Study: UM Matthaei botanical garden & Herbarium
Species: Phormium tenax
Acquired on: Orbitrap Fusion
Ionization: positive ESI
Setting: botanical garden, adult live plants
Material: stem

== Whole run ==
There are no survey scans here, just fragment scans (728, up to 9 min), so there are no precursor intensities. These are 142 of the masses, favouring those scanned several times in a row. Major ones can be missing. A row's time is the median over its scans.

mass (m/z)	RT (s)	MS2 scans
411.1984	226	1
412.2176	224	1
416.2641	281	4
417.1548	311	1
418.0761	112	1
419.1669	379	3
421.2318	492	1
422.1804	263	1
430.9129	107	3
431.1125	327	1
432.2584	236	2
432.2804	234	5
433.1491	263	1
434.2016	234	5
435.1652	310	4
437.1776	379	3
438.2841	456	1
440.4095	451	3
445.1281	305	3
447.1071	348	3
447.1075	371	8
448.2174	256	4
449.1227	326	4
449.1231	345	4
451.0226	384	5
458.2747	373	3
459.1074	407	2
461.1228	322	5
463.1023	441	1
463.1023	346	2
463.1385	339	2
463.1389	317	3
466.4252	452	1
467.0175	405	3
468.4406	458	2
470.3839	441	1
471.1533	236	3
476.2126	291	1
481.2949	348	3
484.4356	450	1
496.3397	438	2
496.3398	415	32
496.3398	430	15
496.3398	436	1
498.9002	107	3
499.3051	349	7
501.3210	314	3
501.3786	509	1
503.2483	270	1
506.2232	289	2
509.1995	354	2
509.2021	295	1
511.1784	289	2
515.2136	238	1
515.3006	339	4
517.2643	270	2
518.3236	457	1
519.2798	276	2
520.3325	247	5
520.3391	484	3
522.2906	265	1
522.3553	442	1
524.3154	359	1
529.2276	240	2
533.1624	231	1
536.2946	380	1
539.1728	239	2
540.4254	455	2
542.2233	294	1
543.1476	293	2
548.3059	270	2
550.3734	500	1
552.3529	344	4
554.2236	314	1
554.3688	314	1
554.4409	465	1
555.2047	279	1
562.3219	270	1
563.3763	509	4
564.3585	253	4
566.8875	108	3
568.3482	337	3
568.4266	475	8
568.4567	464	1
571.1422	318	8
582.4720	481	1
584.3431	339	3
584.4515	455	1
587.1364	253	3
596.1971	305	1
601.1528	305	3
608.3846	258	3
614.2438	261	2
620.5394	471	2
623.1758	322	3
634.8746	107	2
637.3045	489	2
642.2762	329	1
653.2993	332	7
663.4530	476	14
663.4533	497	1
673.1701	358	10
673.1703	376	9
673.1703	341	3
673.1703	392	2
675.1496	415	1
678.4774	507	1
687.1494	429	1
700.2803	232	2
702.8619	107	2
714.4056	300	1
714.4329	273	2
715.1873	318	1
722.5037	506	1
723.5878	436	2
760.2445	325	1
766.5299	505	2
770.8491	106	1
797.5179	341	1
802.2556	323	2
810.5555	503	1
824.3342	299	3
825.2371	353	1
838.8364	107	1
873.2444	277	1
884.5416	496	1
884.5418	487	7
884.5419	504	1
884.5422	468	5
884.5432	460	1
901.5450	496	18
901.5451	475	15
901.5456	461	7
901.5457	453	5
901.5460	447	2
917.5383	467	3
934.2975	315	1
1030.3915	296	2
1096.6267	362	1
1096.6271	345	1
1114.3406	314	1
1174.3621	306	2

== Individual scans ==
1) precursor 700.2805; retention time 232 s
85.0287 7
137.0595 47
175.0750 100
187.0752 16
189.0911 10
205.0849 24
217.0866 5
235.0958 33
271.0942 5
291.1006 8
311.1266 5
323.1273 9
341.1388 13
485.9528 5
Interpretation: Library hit: Pinoresinol diglucoside; C32H42O16; [M+NH4]+; COc1cc(C2OCC3C(c4ccc(OC5OC(CO)C(O)C(O)C5O)c(OC)c4)OCC23)ccc1OC1OC(CO)C(O)C(O)C1O. A positional isomer or stereoisomer could give the same spectrum.
Peaks: 85.0287 C4H5O2+; 137.0595 C8H9O2+; 175.0750 C11H11O2+; 187.0752 C12H11O2+; 189.0911 C12H13O2+; 217.0866 C13H13O3+; 235.0958 C13H15O4+; 291.1006 C19H15O3+; 311.1266 C19H19O4+; 323.1273 C20H19O4+; 341.1388 C20H21O5+

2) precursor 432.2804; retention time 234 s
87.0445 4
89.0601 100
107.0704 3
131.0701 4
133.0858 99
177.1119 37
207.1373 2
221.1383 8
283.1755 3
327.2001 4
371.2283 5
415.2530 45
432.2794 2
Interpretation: Likely Nonaethylene glycol, OCCOCCOCCOCCOCCOCCOCCOCCOCCO (C18H38O10, [M+NH4]+). Estimated probability 0.88.
Peaks: 87.0445 C4H7O2+; 89.0601 C4H9O2+; 133.0858 C6H13O3+; 177.1119 C8H17O4+; 221.1383 C10H21O5+; 327.2001 C14H31O8+; 371.2283 C16H35O9+; 415.2530 C18H39O10+; 432.2794 precursor
Candidates for C18H38O10 [M+NH4]+, with the chance of each: 0.88 Nonaethylene glycol, OCCOCCOCCOCCOCCOCCOCCOCCOCCO; 0.12 none of these

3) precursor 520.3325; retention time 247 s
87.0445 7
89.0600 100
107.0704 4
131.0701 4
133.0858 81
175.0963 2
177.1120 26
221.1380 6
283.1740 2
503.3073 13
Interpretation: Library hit: undecaethylene glycol; C22H46O12; [M+NH4]+; OCCOCCOCCOCCOCCOCCOCCOCCOCCOCCOCCO. (Organic oxygen compounds / Organooxygen compounds).
Peaks: 87.0445 C4H7O2+; 89.0600 C4H9O2+; 131.0701 C6H11O3+; 133.0858 C6H13O3+; 175.0963 C8H15O4+; 177.1120 C8H17O4+; 221.1380 C10H21O5+; 503.3073 C22H47O12+

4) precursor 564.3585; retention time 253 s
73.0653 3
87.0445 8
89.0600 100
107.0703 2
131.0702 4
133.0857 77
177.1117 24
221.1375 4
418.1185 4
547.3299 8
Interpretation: [M+NH4]+ of C24H50O13. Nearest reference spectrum dodecaethylene glycol, OCCOCCOCCOCCOCCOCCOCCOCCOCCOCCOCCOCCO; the fit is partial, so an isomer is as likely. Class: Organic oxygen compounds > Organooxygen compounds.
Peaks: 73.0653 C4H9O+; 87.0445 C4H7O2+; 89.0600 C4H9O2+; 131.0702 C6H11O3+; 133.0857 C6H13O3+; 177.1117 C8H17O4+; 221.1375 C10H21O5+

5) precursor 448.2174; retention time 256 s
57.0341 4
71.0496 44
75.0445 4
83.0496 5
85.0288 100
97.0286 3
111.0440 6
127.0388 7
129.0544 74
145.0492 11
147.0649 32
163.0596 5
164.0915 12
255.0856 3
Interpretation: [M+NH4]+ of C20H30O10; a weak lead is CC1OC(OC2C(O)C(CO)OC(OCCc3ccccc3)C2O)C(O)C(O)C1O or something close to it. Estimated probability 0.52.
Peaks: 71.0496 C4H7O+; 75.0445 C3H7O2+; 83.0496 C5H7O+; 85.0288 C4H5O2+; 111.0440 C6H7O2+; 127.0388 C6H7O3+; 129.0544 C6H9O3+; 145.0492 C6H9O4+; 147.0649 C6H11O4+; 163.0596 C6H11O5+; 164.0915 C6H14NO4+

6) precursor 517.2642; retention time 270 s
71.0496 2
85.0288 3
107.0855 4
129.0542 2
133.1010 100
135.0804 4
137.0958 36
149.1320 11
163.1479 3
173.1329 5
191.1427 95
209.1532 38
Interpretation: [M+H]+ of C25H40O11; a weak lead is Gusanlungionoside A, CC1=CC(=O)CC(C)(C)C1C=CC(C)OC1OC(CO)C(O)C(O)C1OC1OC(C)C(O)C(O)C1O or something close to it. Estimated probability 0.51.
Peaks: 133.1010 C10H13+; 135.0804 C9H11O+; 137.0958 C9H13O+; 149.1320 C11H17+; 173.1329 C13H17+; 191.1427 C13H19O+; 209.1532 C13H21O2+
Candidates for C25H40O11 [M+H]+, with the chance of each: 0.06 Gusanlungionoside A, CC1=CC(=O)CC(C)(C)C1C=CC(C)OC1OC(CO)C(O)C(O)C1OC1OC(C)C(O)C(O)C1O; 0.04 Eriojaposide B, CC1=CC(=O)CC(C)(C)C1C=CC(C)OC1OC(COC2OC(C)C(O)C(O)C2O)C(O)C(O)C1O; 0.90 none of these

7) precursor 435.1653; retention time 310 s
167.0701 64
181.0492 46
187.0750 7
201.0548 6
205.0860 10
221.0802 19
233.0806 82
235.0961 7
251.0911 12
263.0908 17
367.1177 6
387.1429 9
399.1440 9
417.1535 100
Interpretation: [M+H]+ of C22H26O9; a weak lead is Ciwujiatone, COc1cc(C(=O)C2COC(c3cc(OC)c(O)c(OC)c3)C2CO)cc(OC)c1O or something close to it. Estimated probability 0.52. Class: Furanoid lignans.
Peaks: 167.0701 C9H11O3+; 181.0492 C9H9O4+; 187.0750 C12H11O2+; 201.0548 C12H9O3+; 205.0860 C12H13O3+; 221.0802 C12H13O4+; 233.0806 C13H13O4+; 235.0961 C13H15O4+; 251.0911 C13H15O5+; 263.0908 C14H15O5+; 367.1177 C21H19O6+; 387.1429 C21H23O7+; 399.1440 C22H23O7+; 417.1535 C22H25O8+
Candidates for C22H26O9 [M+H]+, with the chance of each: 0.27 Ciwujiatone, COc1cc(C(=O)C2COC(c3cc(OC)c(O)c(OC)c3)C2CO)cc(OC)c1O; 0.03 COc1cc(C2OCC3C2COC3(O)c2cc(OC)c(O)c(OC)c2)cc(OC)c1O (in silico); 0.70 none of these

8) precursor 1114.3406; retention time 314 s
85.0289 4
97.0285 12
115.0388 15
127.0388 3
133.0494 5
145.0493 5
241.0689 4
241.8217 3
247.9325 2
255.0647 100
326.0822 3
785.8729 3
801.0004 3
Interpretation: [2M+NH4]+ of C26H28O13; a weak lead is Rubiadinprimeveroside, Cc1c(OC2OC(COC3OCC(O)C(O)C3O)C(O)C(O)C2O)cc2c(c1O)C(=O)c1ccccc1C2=O or something close to it. Estimated probability 0.51. Class: Anthracenes. This ion alone may not settle the call.
Peaks: 85.0289 C4H5O2+; 97.0285 C5H5O2+; 115.0388 C5H7O3+; 133.0494 C5H9O4+; 145.0493 C6H9O4+; 255.0647 C15H11O4+

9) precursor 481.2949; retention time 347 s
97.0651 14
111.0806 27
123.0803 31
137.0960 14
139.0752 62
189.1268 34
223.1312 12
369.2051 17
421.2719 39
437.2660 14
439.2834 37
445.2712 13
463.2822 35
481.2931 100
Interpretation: [M+H-2H2O]+ of C30H44O7; a weak lead is Cucurbitacin D, CC(C)(O)C=CC(=O)C(C)(O)C1C(O)CC2(C)C3CC=C4C(CC(O)C(=O)C4(C)C)C3(C)C(=O)CC12C or something close to it. Estimated probability 0.58. Class: Steroids and steroid derivatives.
Peaks: 97.0651 C6H9O+; 111.0806 C7H11O+; 123.0803 C8H11O+; 137.0960 C9H13O+; 139.0752 C8H11O2+; 189.1268 C13H17O+; 369.2051 C23H29O4+; 439.2834 C28H39O4+; 481.2931 precursor
Candidates, with the chance of each: 0.16 Cucurbitacin D, CC(C)(O)C=CC(=O)C(C)(O)C1C(O)CC2(C)C3CC=C4C(CC(O)C(=O)C4(C)C)C3(C)C(=O)CC12C as [M+H-2H2O]+; 0.15 C=C(C)C=CC(=O)C(C)(O)C1C(O)CC2(C)C3CC=C4C(CC(O)C(=O)C4(C)C)C3(C)C(=O)CC12C as [M+H-H2O]+; 0.69 none of these

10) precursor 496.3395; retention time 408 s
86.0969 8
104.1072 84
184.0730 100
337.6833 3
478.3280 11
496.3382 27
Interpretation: Level 3: LPC 16:0 | C24H50NO7P | [M+H]+.
Peaks: 86.0969 C5H12N+; 104.1072 C5H14NO+; 184.0730 C5H15NO4P+; 478.3280 C24H49NO6P+; 496.3382 precursor

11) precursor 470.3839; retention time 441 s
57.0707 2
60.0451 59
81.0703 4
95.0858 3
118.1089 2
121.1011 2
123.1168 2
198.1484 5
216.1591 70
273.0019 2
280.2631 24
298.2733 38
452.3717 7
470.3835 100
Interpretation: A weak lead: Cer 27:2;O4, C27H51NO5, [M+H]+. Estimated probability 0.57.
Peaks: 60.0451 C2H6NO+; 81.0703 C6H9+; 95.0858 C7H11+; 198.1484 C11H20NO2+; 216.1591 C11H22NO3+; 280.2631 C18H34NO+; 298.2733 C18H36NO2+; 452.3717 C27H50NO4+; 470.3835 precursor

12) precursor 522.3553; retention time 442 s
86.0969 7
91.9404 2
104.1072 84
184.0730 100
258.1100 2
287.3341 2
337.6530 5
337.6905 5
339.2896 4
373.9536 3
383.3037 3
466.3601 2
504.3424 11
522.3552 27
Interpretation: LPC 18:1, C26H52NO7P, [M+H]+; lysophosphatidylcholine by its class-specific fragments.
Peaks: 86.0969 C5H12N+; 104.1072 C5H14NO+; 184.0730 C5H15NO4P+; 522.3552 precursor

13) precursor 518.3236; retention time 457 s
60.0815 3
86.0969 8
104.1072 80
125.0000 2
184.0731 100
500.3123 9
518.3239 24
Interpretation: [M+H]+ of LPC 18:3, C26H48NO7P (rule-based lipid annotation).
Peaks: 86.0969 C5H12N+; 104.1072 C5H14NO+; 184.0731 C5H15NO4P+; 500.3123 C26H47NO6P+; 518.3239 precursor

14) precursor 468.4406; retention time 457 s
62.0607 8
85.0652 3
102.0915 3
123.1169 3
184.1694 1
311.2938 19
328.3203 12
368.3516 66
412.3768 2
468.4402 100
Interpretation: [M+H]+ of C29H57NO3; probably CCCCCCCCCCCCCCCCCC(=O)OCCN1C(C)(C)CC(O)CC1(C)C or a near isomer. Estimated probability 0.71.
Peaks: 62.0607 C2H8NO+; 85.0652 C5H9O+; 102.0915 C5H12NO+; 123.1169 C9H15+; 311.2938 C20H39O2+; 328.3203 C20H42NO2+; 368.3516 C23H46NO2+; 468.4402 precursor

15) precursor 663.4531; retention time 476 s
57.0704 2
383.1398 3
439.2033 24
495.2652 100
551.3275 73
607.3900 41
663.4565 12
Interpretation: Tris(2,4-di-tert-butylphenyl)phosphate, C42H63O4P, [M+H]+, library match (level 2). SMILES CC(C)(C)c1ccc(OP(=O)(Oc2ccc(C(C)(C)C)cc2C(C)(C)C)Oc2ccc(C(C)(C)C)cc2C(C)(C)C)c(C(C)(C)C)c1. Class: Organic acids and derivatives > Organic phosphoric acids and derivatives.
Peaks: 383.1398 C22H24O4P+; 439.2033 C26H32O4P+; 495.2652 C30H40O4P+; 551.3275 C34H48O4P+; 607.3900 C38H56O4P+; 663.4565 precursor

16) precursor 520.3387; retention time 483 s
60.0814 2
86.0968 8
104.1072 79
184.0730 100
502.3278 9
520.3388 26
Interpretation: LPC 18:2, C26H50NO7P, [M+H]+; lysophosphatidylcholine by its class-specific fragments. Double-bond position and branching are not determined.
Peaks: 86.0968 C5H12N+; 104.1072 C5H14NO+; 184.0730 C5H15NO4P+; 502.3278 C26H49NO6P+; 520.3388 precursor

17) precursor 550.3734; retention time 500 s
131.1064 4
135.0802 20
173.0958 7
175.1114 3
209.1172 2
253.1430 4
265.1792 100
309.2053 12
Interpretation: Tentatively CCCCOCCOCC(O)COc1ccc(C(C)(C)c2ccc(OCC(O)COCCCC)cc2)cc1 (C31H48O7, [M+NH4]+). Estimated probability 0.65. Class: Benzene and substituted derivatives.
Peaks: 135.0802 C9H11O+; 173.0958 C12H13O+; 253.1430 C14H21O4+; 265.1792 C16H25O3+; 309.2053 C18H29O4+
Candidates for C31H48O7 [M+NH4]+, with the chance of each: 0.65 CCCCOCCOCC(O)COc1ccc(C(C)(C)c2ccc(OCC(O)COCCCC)cc2)cc1; 0.03 CC(C)COCCOCC(O)COc1ccc(C(C)(C)c2ccc(OCC(O)COCC(C)C)cc2)cc1 (in silico); 0.32 none of these

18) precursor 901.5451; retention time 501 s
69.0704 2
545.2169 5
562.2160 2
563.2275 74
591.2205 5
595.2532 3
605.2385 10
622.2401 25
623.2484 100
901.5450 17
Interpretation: [M+H]+ of C55H72N4O7; a weak lead is C=CC1=C(C)C2=NC1=CC1=NC(=C(CC)C1=CO)C=c1[nH]c3c(c1C)C(=O)C(O)(C(=O)OC)C=3C1=NC(=C2)C(C)C1CCC(=O)OCC=C(C)CCCC(C)CCCC(C)CCCC(C)C or something close to it. Estimated probability 0.51.
Peaks: 545.2169 C33H29N4O4+; 563.2275 C33H31N4O5+; 605.2385 C35H33N4O6+; 622.2401 C35H34N4O7+•; 623.2484 C35H35N4O7+; 901.5450 precursor

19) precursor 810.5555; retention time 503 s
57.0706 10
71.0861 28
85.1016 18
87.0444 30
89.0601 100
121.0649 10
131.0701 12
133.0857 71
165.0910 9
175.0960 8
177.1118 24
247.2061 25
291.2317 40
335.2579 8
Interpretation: [M+NH4]+ of C41H76O14; a weak lead is CCCCCCCCCc1ccc(OCCOCCOCCOCCOCCOCCOCCOCCOCCOCCOCCOCCOCCO)cc1 or something close to it. Estimated probability 0.52.
Peaks: 57.0706 C4H9+; 71.0861 C5H11+; 85.1016 C6H13+; 87.0444 C4H7O2+; 89.0601 C4H9O2+; 121.0649 C8H9O+; 131.0701 C6H11O3+; 133.0857 C6H13O3+; 165.0910 C10H13O2+; 175.0960 C8H15O4+; 177.1118 C8H17O4+; 247.2061 C17H27O+; 291.2317 C19H31O2+; 335.2579 C21H35O3+
Candidates for C41H76O14 [M+NH4]+, with the chance of each: 0.23 CCCCCCCCCc1ccc(OCCOCCOCCOCCOCCOCCOCCOCCOCCOCCOCCOCCOCCO)cc1; 0.05 CCCCCCC(C)(C)c1ccc(OCCOCCOCCOCCOCCOCCOCCOCCOCCOCCOCCOCCOCCO)cc1; 0.05 CCC(C)CCC(CC)c1ccc(OCCOCCOCCOCCOCCOCCOCCOCCOCCOCCOCCOCCOCCO)cc1; 0.03 CCCCCC(C)(CC)c1ccc(OCCOCCOCCOCCOCCOCCOCCOCCOCCOCCOCCOCCOCCO)cc1; 0.64 none of these

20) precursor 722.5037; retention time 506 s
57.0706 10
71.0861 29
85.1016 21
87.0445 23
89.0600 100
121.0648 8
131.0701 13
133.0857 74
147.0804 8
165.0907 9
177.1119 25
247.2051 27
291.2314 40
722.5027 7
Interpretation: [M+NH4]+ of C37H68O12; a weak lead is CCCCCCCCCc1ccc(OCCOCCOCCOCCOCCOCCOCCOCCOCCOCCOCCO)cc1 or something close to it. Estimated probability 0.53. Class: Phenol ethers.
Peaks: 57.0706 C4H9+; 71.0861 C5H11+; 85.1016 C6H13+; 87.0445 C4H7O2+; 89.0600 C4H9O2+; 121.0648 C8H9O+; 131.0701 C6H11O3+; 133.0857 C6H13O3+; 147.0804 C10H11O+; 165.0907 C10H13O2+; 177.1119 C8H17O4+; 247.2051 C17H27O+; 291.2314 C19H31O2+; 722.5027 precursor
Candidates for C37H68O12 [M+NH4]+, with the chance of each: 0.37 CCCCCCCCCc1ccc(OCCOCCOCCOCCOCCOCCOCCOCCOCCOCCOCCO)cc1; 0.11 CCCCCCC(C)(C)c1ccc(OCCOCCOCCOCCOCCOCCOCCOCCOCCOCCOCCO)cc1; 0.06 CCC(C)CCC(CC)c1ccc(OCCOCCOCCOCCOCCOCCOCCOCCOCCOCCOCCO)cc1; 0.46 none of these

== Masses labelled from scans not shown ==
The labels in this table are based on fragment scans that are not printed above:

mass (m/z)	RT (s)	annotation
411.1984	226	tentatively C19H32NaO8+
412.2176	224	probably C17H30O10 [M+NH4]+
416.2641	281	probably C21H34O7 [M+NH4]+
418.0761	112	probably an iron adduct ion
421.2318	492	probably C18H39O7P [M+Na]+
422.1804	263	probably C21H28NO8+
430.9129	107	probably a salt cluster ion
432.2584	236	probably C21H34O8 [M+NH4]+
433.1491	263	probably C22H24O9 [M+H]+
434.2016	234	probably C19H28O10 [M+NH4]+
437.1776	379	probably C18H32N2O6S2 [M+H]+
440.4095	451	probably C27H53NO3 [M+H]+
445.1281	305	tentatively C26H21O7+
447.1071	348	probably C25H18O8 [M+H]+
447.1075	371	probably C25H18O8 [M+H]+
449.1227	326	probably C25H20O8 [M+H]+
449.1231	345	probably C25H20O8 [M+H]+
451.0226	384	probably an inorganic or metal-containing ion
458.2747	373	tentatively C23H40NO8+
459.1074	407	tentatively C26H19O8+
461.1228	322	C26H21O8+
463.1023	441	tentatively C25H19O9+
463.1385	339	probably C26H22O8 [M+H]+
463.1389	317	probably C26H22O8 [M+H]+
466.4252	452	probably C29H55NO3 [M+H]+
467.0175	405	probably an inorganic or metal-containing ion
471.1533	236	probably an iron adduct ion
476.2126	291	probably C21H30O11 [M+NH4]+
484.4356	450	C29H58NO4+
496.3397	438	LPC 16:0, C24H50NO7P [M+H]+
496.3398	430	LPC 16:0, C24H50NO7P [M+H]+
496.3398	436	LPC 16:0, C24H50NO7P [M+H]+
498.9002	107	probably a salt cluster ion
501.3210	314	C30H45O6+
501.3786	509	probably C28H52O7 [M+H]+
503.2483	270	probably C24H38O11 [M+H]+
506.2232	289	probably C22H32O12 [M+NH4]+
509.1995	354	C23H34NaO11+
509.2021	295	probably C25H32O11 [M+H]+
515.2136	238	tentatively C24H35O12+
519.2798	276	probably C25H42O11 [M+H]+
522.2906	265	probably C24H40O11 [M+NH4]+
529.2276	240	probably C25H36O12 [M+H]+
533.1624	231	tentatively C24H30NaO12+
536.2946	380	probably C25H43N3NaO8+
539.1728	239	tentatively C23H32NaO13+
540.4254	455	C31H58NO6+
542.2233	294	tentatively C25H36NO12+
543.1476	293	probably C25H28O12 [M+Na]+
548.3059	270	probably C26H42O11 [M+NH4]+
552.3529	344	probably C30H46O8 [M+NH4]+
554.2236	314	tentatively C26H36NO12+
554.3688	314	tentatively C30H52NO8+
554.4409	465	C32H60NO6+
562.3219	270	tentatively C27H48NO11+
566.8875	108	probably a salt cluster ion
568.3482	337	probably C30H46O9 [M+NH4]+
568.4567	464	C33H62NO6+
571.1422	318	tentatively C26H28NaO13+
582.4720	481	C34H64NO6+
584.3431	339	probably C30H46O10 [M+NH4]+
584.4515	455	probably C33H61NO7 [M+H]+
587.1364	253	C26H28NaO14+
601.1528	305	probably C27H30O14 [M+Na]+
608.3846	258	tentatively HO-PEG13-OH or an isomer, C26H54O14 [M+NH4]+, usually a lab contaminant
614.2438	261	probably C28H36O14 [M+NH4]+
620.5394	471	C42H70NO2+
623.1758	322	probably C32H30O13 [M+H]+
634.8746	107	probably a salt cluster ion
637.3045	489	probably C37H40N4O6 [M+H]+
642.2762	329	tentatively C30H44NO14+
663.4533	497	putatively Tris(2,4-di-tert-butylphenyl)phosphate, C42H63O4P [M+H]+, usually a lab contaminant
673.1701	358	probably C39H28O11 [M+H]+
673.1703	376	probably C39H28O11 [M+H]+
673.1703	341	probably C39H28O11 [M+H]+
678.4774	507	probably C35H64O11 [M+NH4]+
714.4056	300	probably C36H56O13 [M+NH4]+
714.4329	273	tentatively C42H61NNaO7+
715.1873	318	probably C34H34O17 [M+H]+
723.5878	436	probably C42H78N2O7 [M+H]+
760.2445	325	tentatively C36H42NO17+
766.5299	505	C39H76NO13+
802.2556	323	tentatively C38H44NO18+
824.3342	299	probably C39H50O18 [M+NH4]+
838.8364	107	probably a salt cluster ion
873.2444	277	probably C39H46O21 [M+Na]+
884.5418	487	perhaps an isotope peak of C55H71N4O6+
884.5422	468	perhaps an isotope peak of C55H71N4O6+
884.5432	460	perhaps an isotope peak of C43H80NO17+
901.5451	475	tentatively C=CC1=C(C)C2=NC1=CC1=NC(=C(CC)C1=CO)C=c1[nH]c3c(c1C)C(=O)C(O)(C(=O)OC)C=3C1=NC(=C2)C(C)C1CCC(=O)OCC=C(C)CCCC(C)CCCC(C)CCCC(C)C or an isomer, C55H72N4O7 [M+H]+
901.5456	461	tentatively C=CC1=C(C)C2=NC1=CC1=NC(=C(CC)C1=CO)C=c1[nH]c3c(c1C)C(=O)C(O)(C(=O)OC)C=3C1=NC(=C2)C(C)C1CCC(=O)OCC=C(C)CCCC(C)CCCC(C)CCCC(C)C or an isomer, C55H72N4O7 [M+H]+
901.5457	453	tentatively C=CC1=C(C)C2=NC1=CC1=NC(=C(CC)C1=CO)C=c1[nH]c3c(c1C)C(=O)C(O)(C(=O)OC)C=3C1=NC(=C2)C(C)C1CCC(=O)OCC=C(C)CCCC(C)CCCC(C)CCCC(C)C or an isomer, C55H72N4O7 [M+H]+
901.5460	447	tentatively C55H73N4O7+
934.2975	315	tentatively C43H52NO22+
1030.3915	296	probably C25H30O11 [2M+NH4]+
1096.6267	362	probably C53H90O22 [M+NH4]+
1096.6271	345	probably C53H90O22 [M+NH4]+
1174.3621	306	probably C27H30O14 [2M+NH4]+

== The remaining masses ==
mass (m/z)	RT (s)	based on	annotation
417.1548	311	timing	probably [M+H-H2O]+ of the molecule that gives 435.1652 (tentatively Ciwujiatone or an isomer)
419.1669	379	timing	probably [M+H-H2O]+ of the molecule that gives 437.1776 (C18H32N2O6S2)
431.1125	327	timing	probably [M+H-H2O]+ of the molecule that gives 449.1227 (C25H20O8)
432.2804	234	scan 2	likely Nonaethylene glycol, C18H38O10 [M+NH4]+, usually a lab contaminant
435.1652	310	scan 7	tentatively Ciwujiatone or an isomer, C22H26O9 [M+H]+
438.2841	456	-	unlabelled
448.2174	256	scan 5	tentatively CC1OC(OC2C(O)C(CO)OC(OCCc3ccccc3)C2O)C(O)C(O)C1O or an isomer, C20H30O10 [M+NH4]+
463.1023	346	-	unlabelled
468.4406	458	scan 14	likely CCCCCCCCCCCCCCCCCC(=O)OCCN1C(C)(C)CC(O)CC1(C)C or an isomer, C29H57NO3 [M+H]+, usually a lab contaminant
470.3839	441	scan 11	tentatively Cer 27:2;O4, C27H51NO5 [M+H]+
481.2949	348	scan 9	tentatively Cucurbitacin D or an isomer, C30H44O7 [M+H-2H2O]+
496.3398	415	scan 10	LPC 16:0, C24H50NO7P [M+H]+
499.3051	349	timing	probably [M+H-H2O]+ of the molecule that gives 481.2949 (tentatively Cucurbitacin D or an isomer)
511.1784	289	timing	probably [M+Na]+ of the molecule that gives 506.2232 (C22H32O12)
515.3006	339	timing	probably [M+H-2H2O]+ of the molecule that gives 568.3482 (C30H46O9)
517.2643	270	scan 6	tentatively Gusanlungionoside A or an isomer, C25H40O11 [M+H]+
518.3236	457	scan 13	LPC 18:3, C26H48NO7P [M+H]+
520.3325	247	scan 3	putatively undecaethylene glycol, C22H46O12 [M+NH4]+, usually a lab contaminant
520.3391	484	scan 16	LPC 18:2, C26H50NO7P [M+H]+
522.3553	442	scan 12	LPC 18:1, C26H52NO7P [M+H]+
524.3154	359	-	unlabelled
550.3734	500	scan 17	tentatively CCCCOCCOCC(O)COc1ccc(C(C)(C)c2ccc(OCC(O)COCCCC)cc2)cc1, C31H48O7 [M+NH4]+, usually a lab contaminant
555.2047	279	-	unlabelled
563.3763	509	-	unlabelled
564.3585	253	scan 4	tentatively dodecaethylene glycol or an isomer, C24H50O13 [M+NH4]+, usually a lab contaminant
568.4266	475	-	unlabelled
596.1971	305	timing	probably [M+NH4]+ of the molecule that gives 601.1528 (C27H30O14)
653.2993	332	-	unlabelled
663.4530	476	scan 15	putatively Tris(2,4-di-tert-butylphenyl)phosphate, C42H63O4P [M+H]+, usually a lab contaminant
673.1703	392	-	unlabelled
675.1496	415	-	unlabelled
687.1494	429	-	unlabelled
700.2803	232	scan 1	putatively Pinoresinol diglucoside or an isomer, C32H42O16 [M+NH4]+
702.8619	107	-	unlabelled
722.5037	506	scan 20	tentatively CCCCCCCCCc1ccc(OCCOCCOCCOCCOCCOCCOCCOCCOCCOCCOCCO)cc1 or an isomer, C37H68O12 [M+NH4]+, usually a lab contaminant
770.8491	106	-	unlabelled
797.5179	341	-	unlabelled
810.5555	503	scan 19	tentatively CCCCCCCCCc1ccc(OCCOCCOCCOCCOCCOCCOCCOCCOCCOCCOCCOCCOCCO)cc1 or an isomer, C41H76O14 [M+NH4]+, usually a lab contaminant
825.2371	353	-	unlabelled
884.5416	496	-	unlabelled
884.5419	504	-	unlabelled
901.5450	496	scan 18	tentatively C=CC1=C(C)C2=NC1=CC1=NC(=C(CC)C1=CO)C=c1[nH]c3c(c1C)C(=O)C(O)(C(=O)OC)C=3C1=NC(=C2)C(C)C1CCC(=O)OCC=C(C)CCCC(C)CCCC(C)CCCC(C)C or an isomer, C55H72N4O7 [M+H]+
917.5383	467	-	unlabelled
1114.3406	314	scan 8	tentatively Rubiadinprimeveroside or an isomer, C26H28O13 [2M+NH4]+

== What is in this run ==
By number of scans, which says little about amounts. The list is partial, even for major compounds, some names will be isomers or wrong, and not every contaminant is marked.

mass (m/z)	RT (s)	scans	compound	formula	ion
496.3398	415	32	LPC 16:0	C24H50NO7P	[M+H]+
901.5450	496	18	tentatively C=CC1=C(C)C2=NC1=CC1=NC(=C(CC)C1=CO)C=c1[nH]c3c(c1C)C(=O)C(O)(C(=O)OC)C=3C1=NC(=C2)C(C)C1CCC(=O)OCC=C(C)CCCC(C)CCCC(C)CCCC(C)C or an isomer	C55H72N4O7	[M+H]+
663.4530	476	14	putatively Tris(2,4-di-tert-butylphenyl)phosphate, usually a lab contaminant	C42H63O4P	[M+H]+
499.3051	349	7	tentatively Cucurbitacin D or an isomer	C30H44O7	probably [M+H-H2O]+
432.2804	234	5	likely Nonaethylene glycol, usually a lab contaminant	C18H38O10	[M+NH4]+
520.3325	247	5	putatively undecaethylene glycol, usually a lab contaminant	C22H46O12	[M+NH4]+
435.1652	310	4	tentatively Ciwujiatone or an isomer	C22H26O9	[M+H]+
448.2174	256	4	tentatively CC1OC(OC2C(O)C(CO)OC(OCCc3ccccc3)C2O)C(O)C(O)C1O or an isomer	C20H30O10	[M+NH4]+
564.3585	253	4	tentatively dodecaethylene glycol or an isomer, usually a lab contaminant	C24H50O13	[M+NH4]+
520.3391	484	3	LPC 18:2	C26H50NO7P	[M+H]+
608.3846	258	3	tentatively HO-PEG13-OH or an isomer, usually a lab contaminant	C26H54O14	[M+NH4]+
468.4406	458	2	likely CCCCCCCCCCCCCCCCCC(=O)OCCN1C(C)(C)CC(O)CC1(C)C or an isomer, usually a lab contaminant	C29H57NO3	[M+H]+
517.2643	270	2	tentatively Gusanlungionoside A or an isomer	C25H40O11	[M+H]+
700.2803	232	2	putatively Pinoresinol diglucoside or an isomer	C32H42O16	[M+NH4]+
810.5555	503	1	tentatively CCCCCCCCCc1ccc(OCCOCCOCCOCCOCCOCCOCCOCCOCCOCCOCCOCCOCCO)cc1 or an isomer, usually a lab contaminant	C41H76O14	[M+NH4]+
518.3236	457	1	LPC 18:3	C26H48NO7P	[M+H]+
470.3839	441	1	tentatively Cer 27:2;O4	C27H51NO5	[M+H]+
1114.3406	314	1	tentatively Rubiadinprimeveroside or an isomer	C26H28O13	[2M+NH4]+
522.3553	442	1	LPC 18:1	C26H52NO7P	[M+H]+
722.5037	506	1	tentatively CCCCCCCCCc1ccc(OCCOCCOCCOCCOCCOCCOCCOCCOCCOCCOCCO)cc1 or an isomer, usually a lab contaminant	C37H68O12	[M+NH4]+
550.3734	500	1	tentatively CCCCOCCOCC(O)COc1ccc(C(C)(C)c2ccc(OCC(O)COCCCC)cc2)cc1, usually a lab contaminant	C31H48O7	[M+NH4]+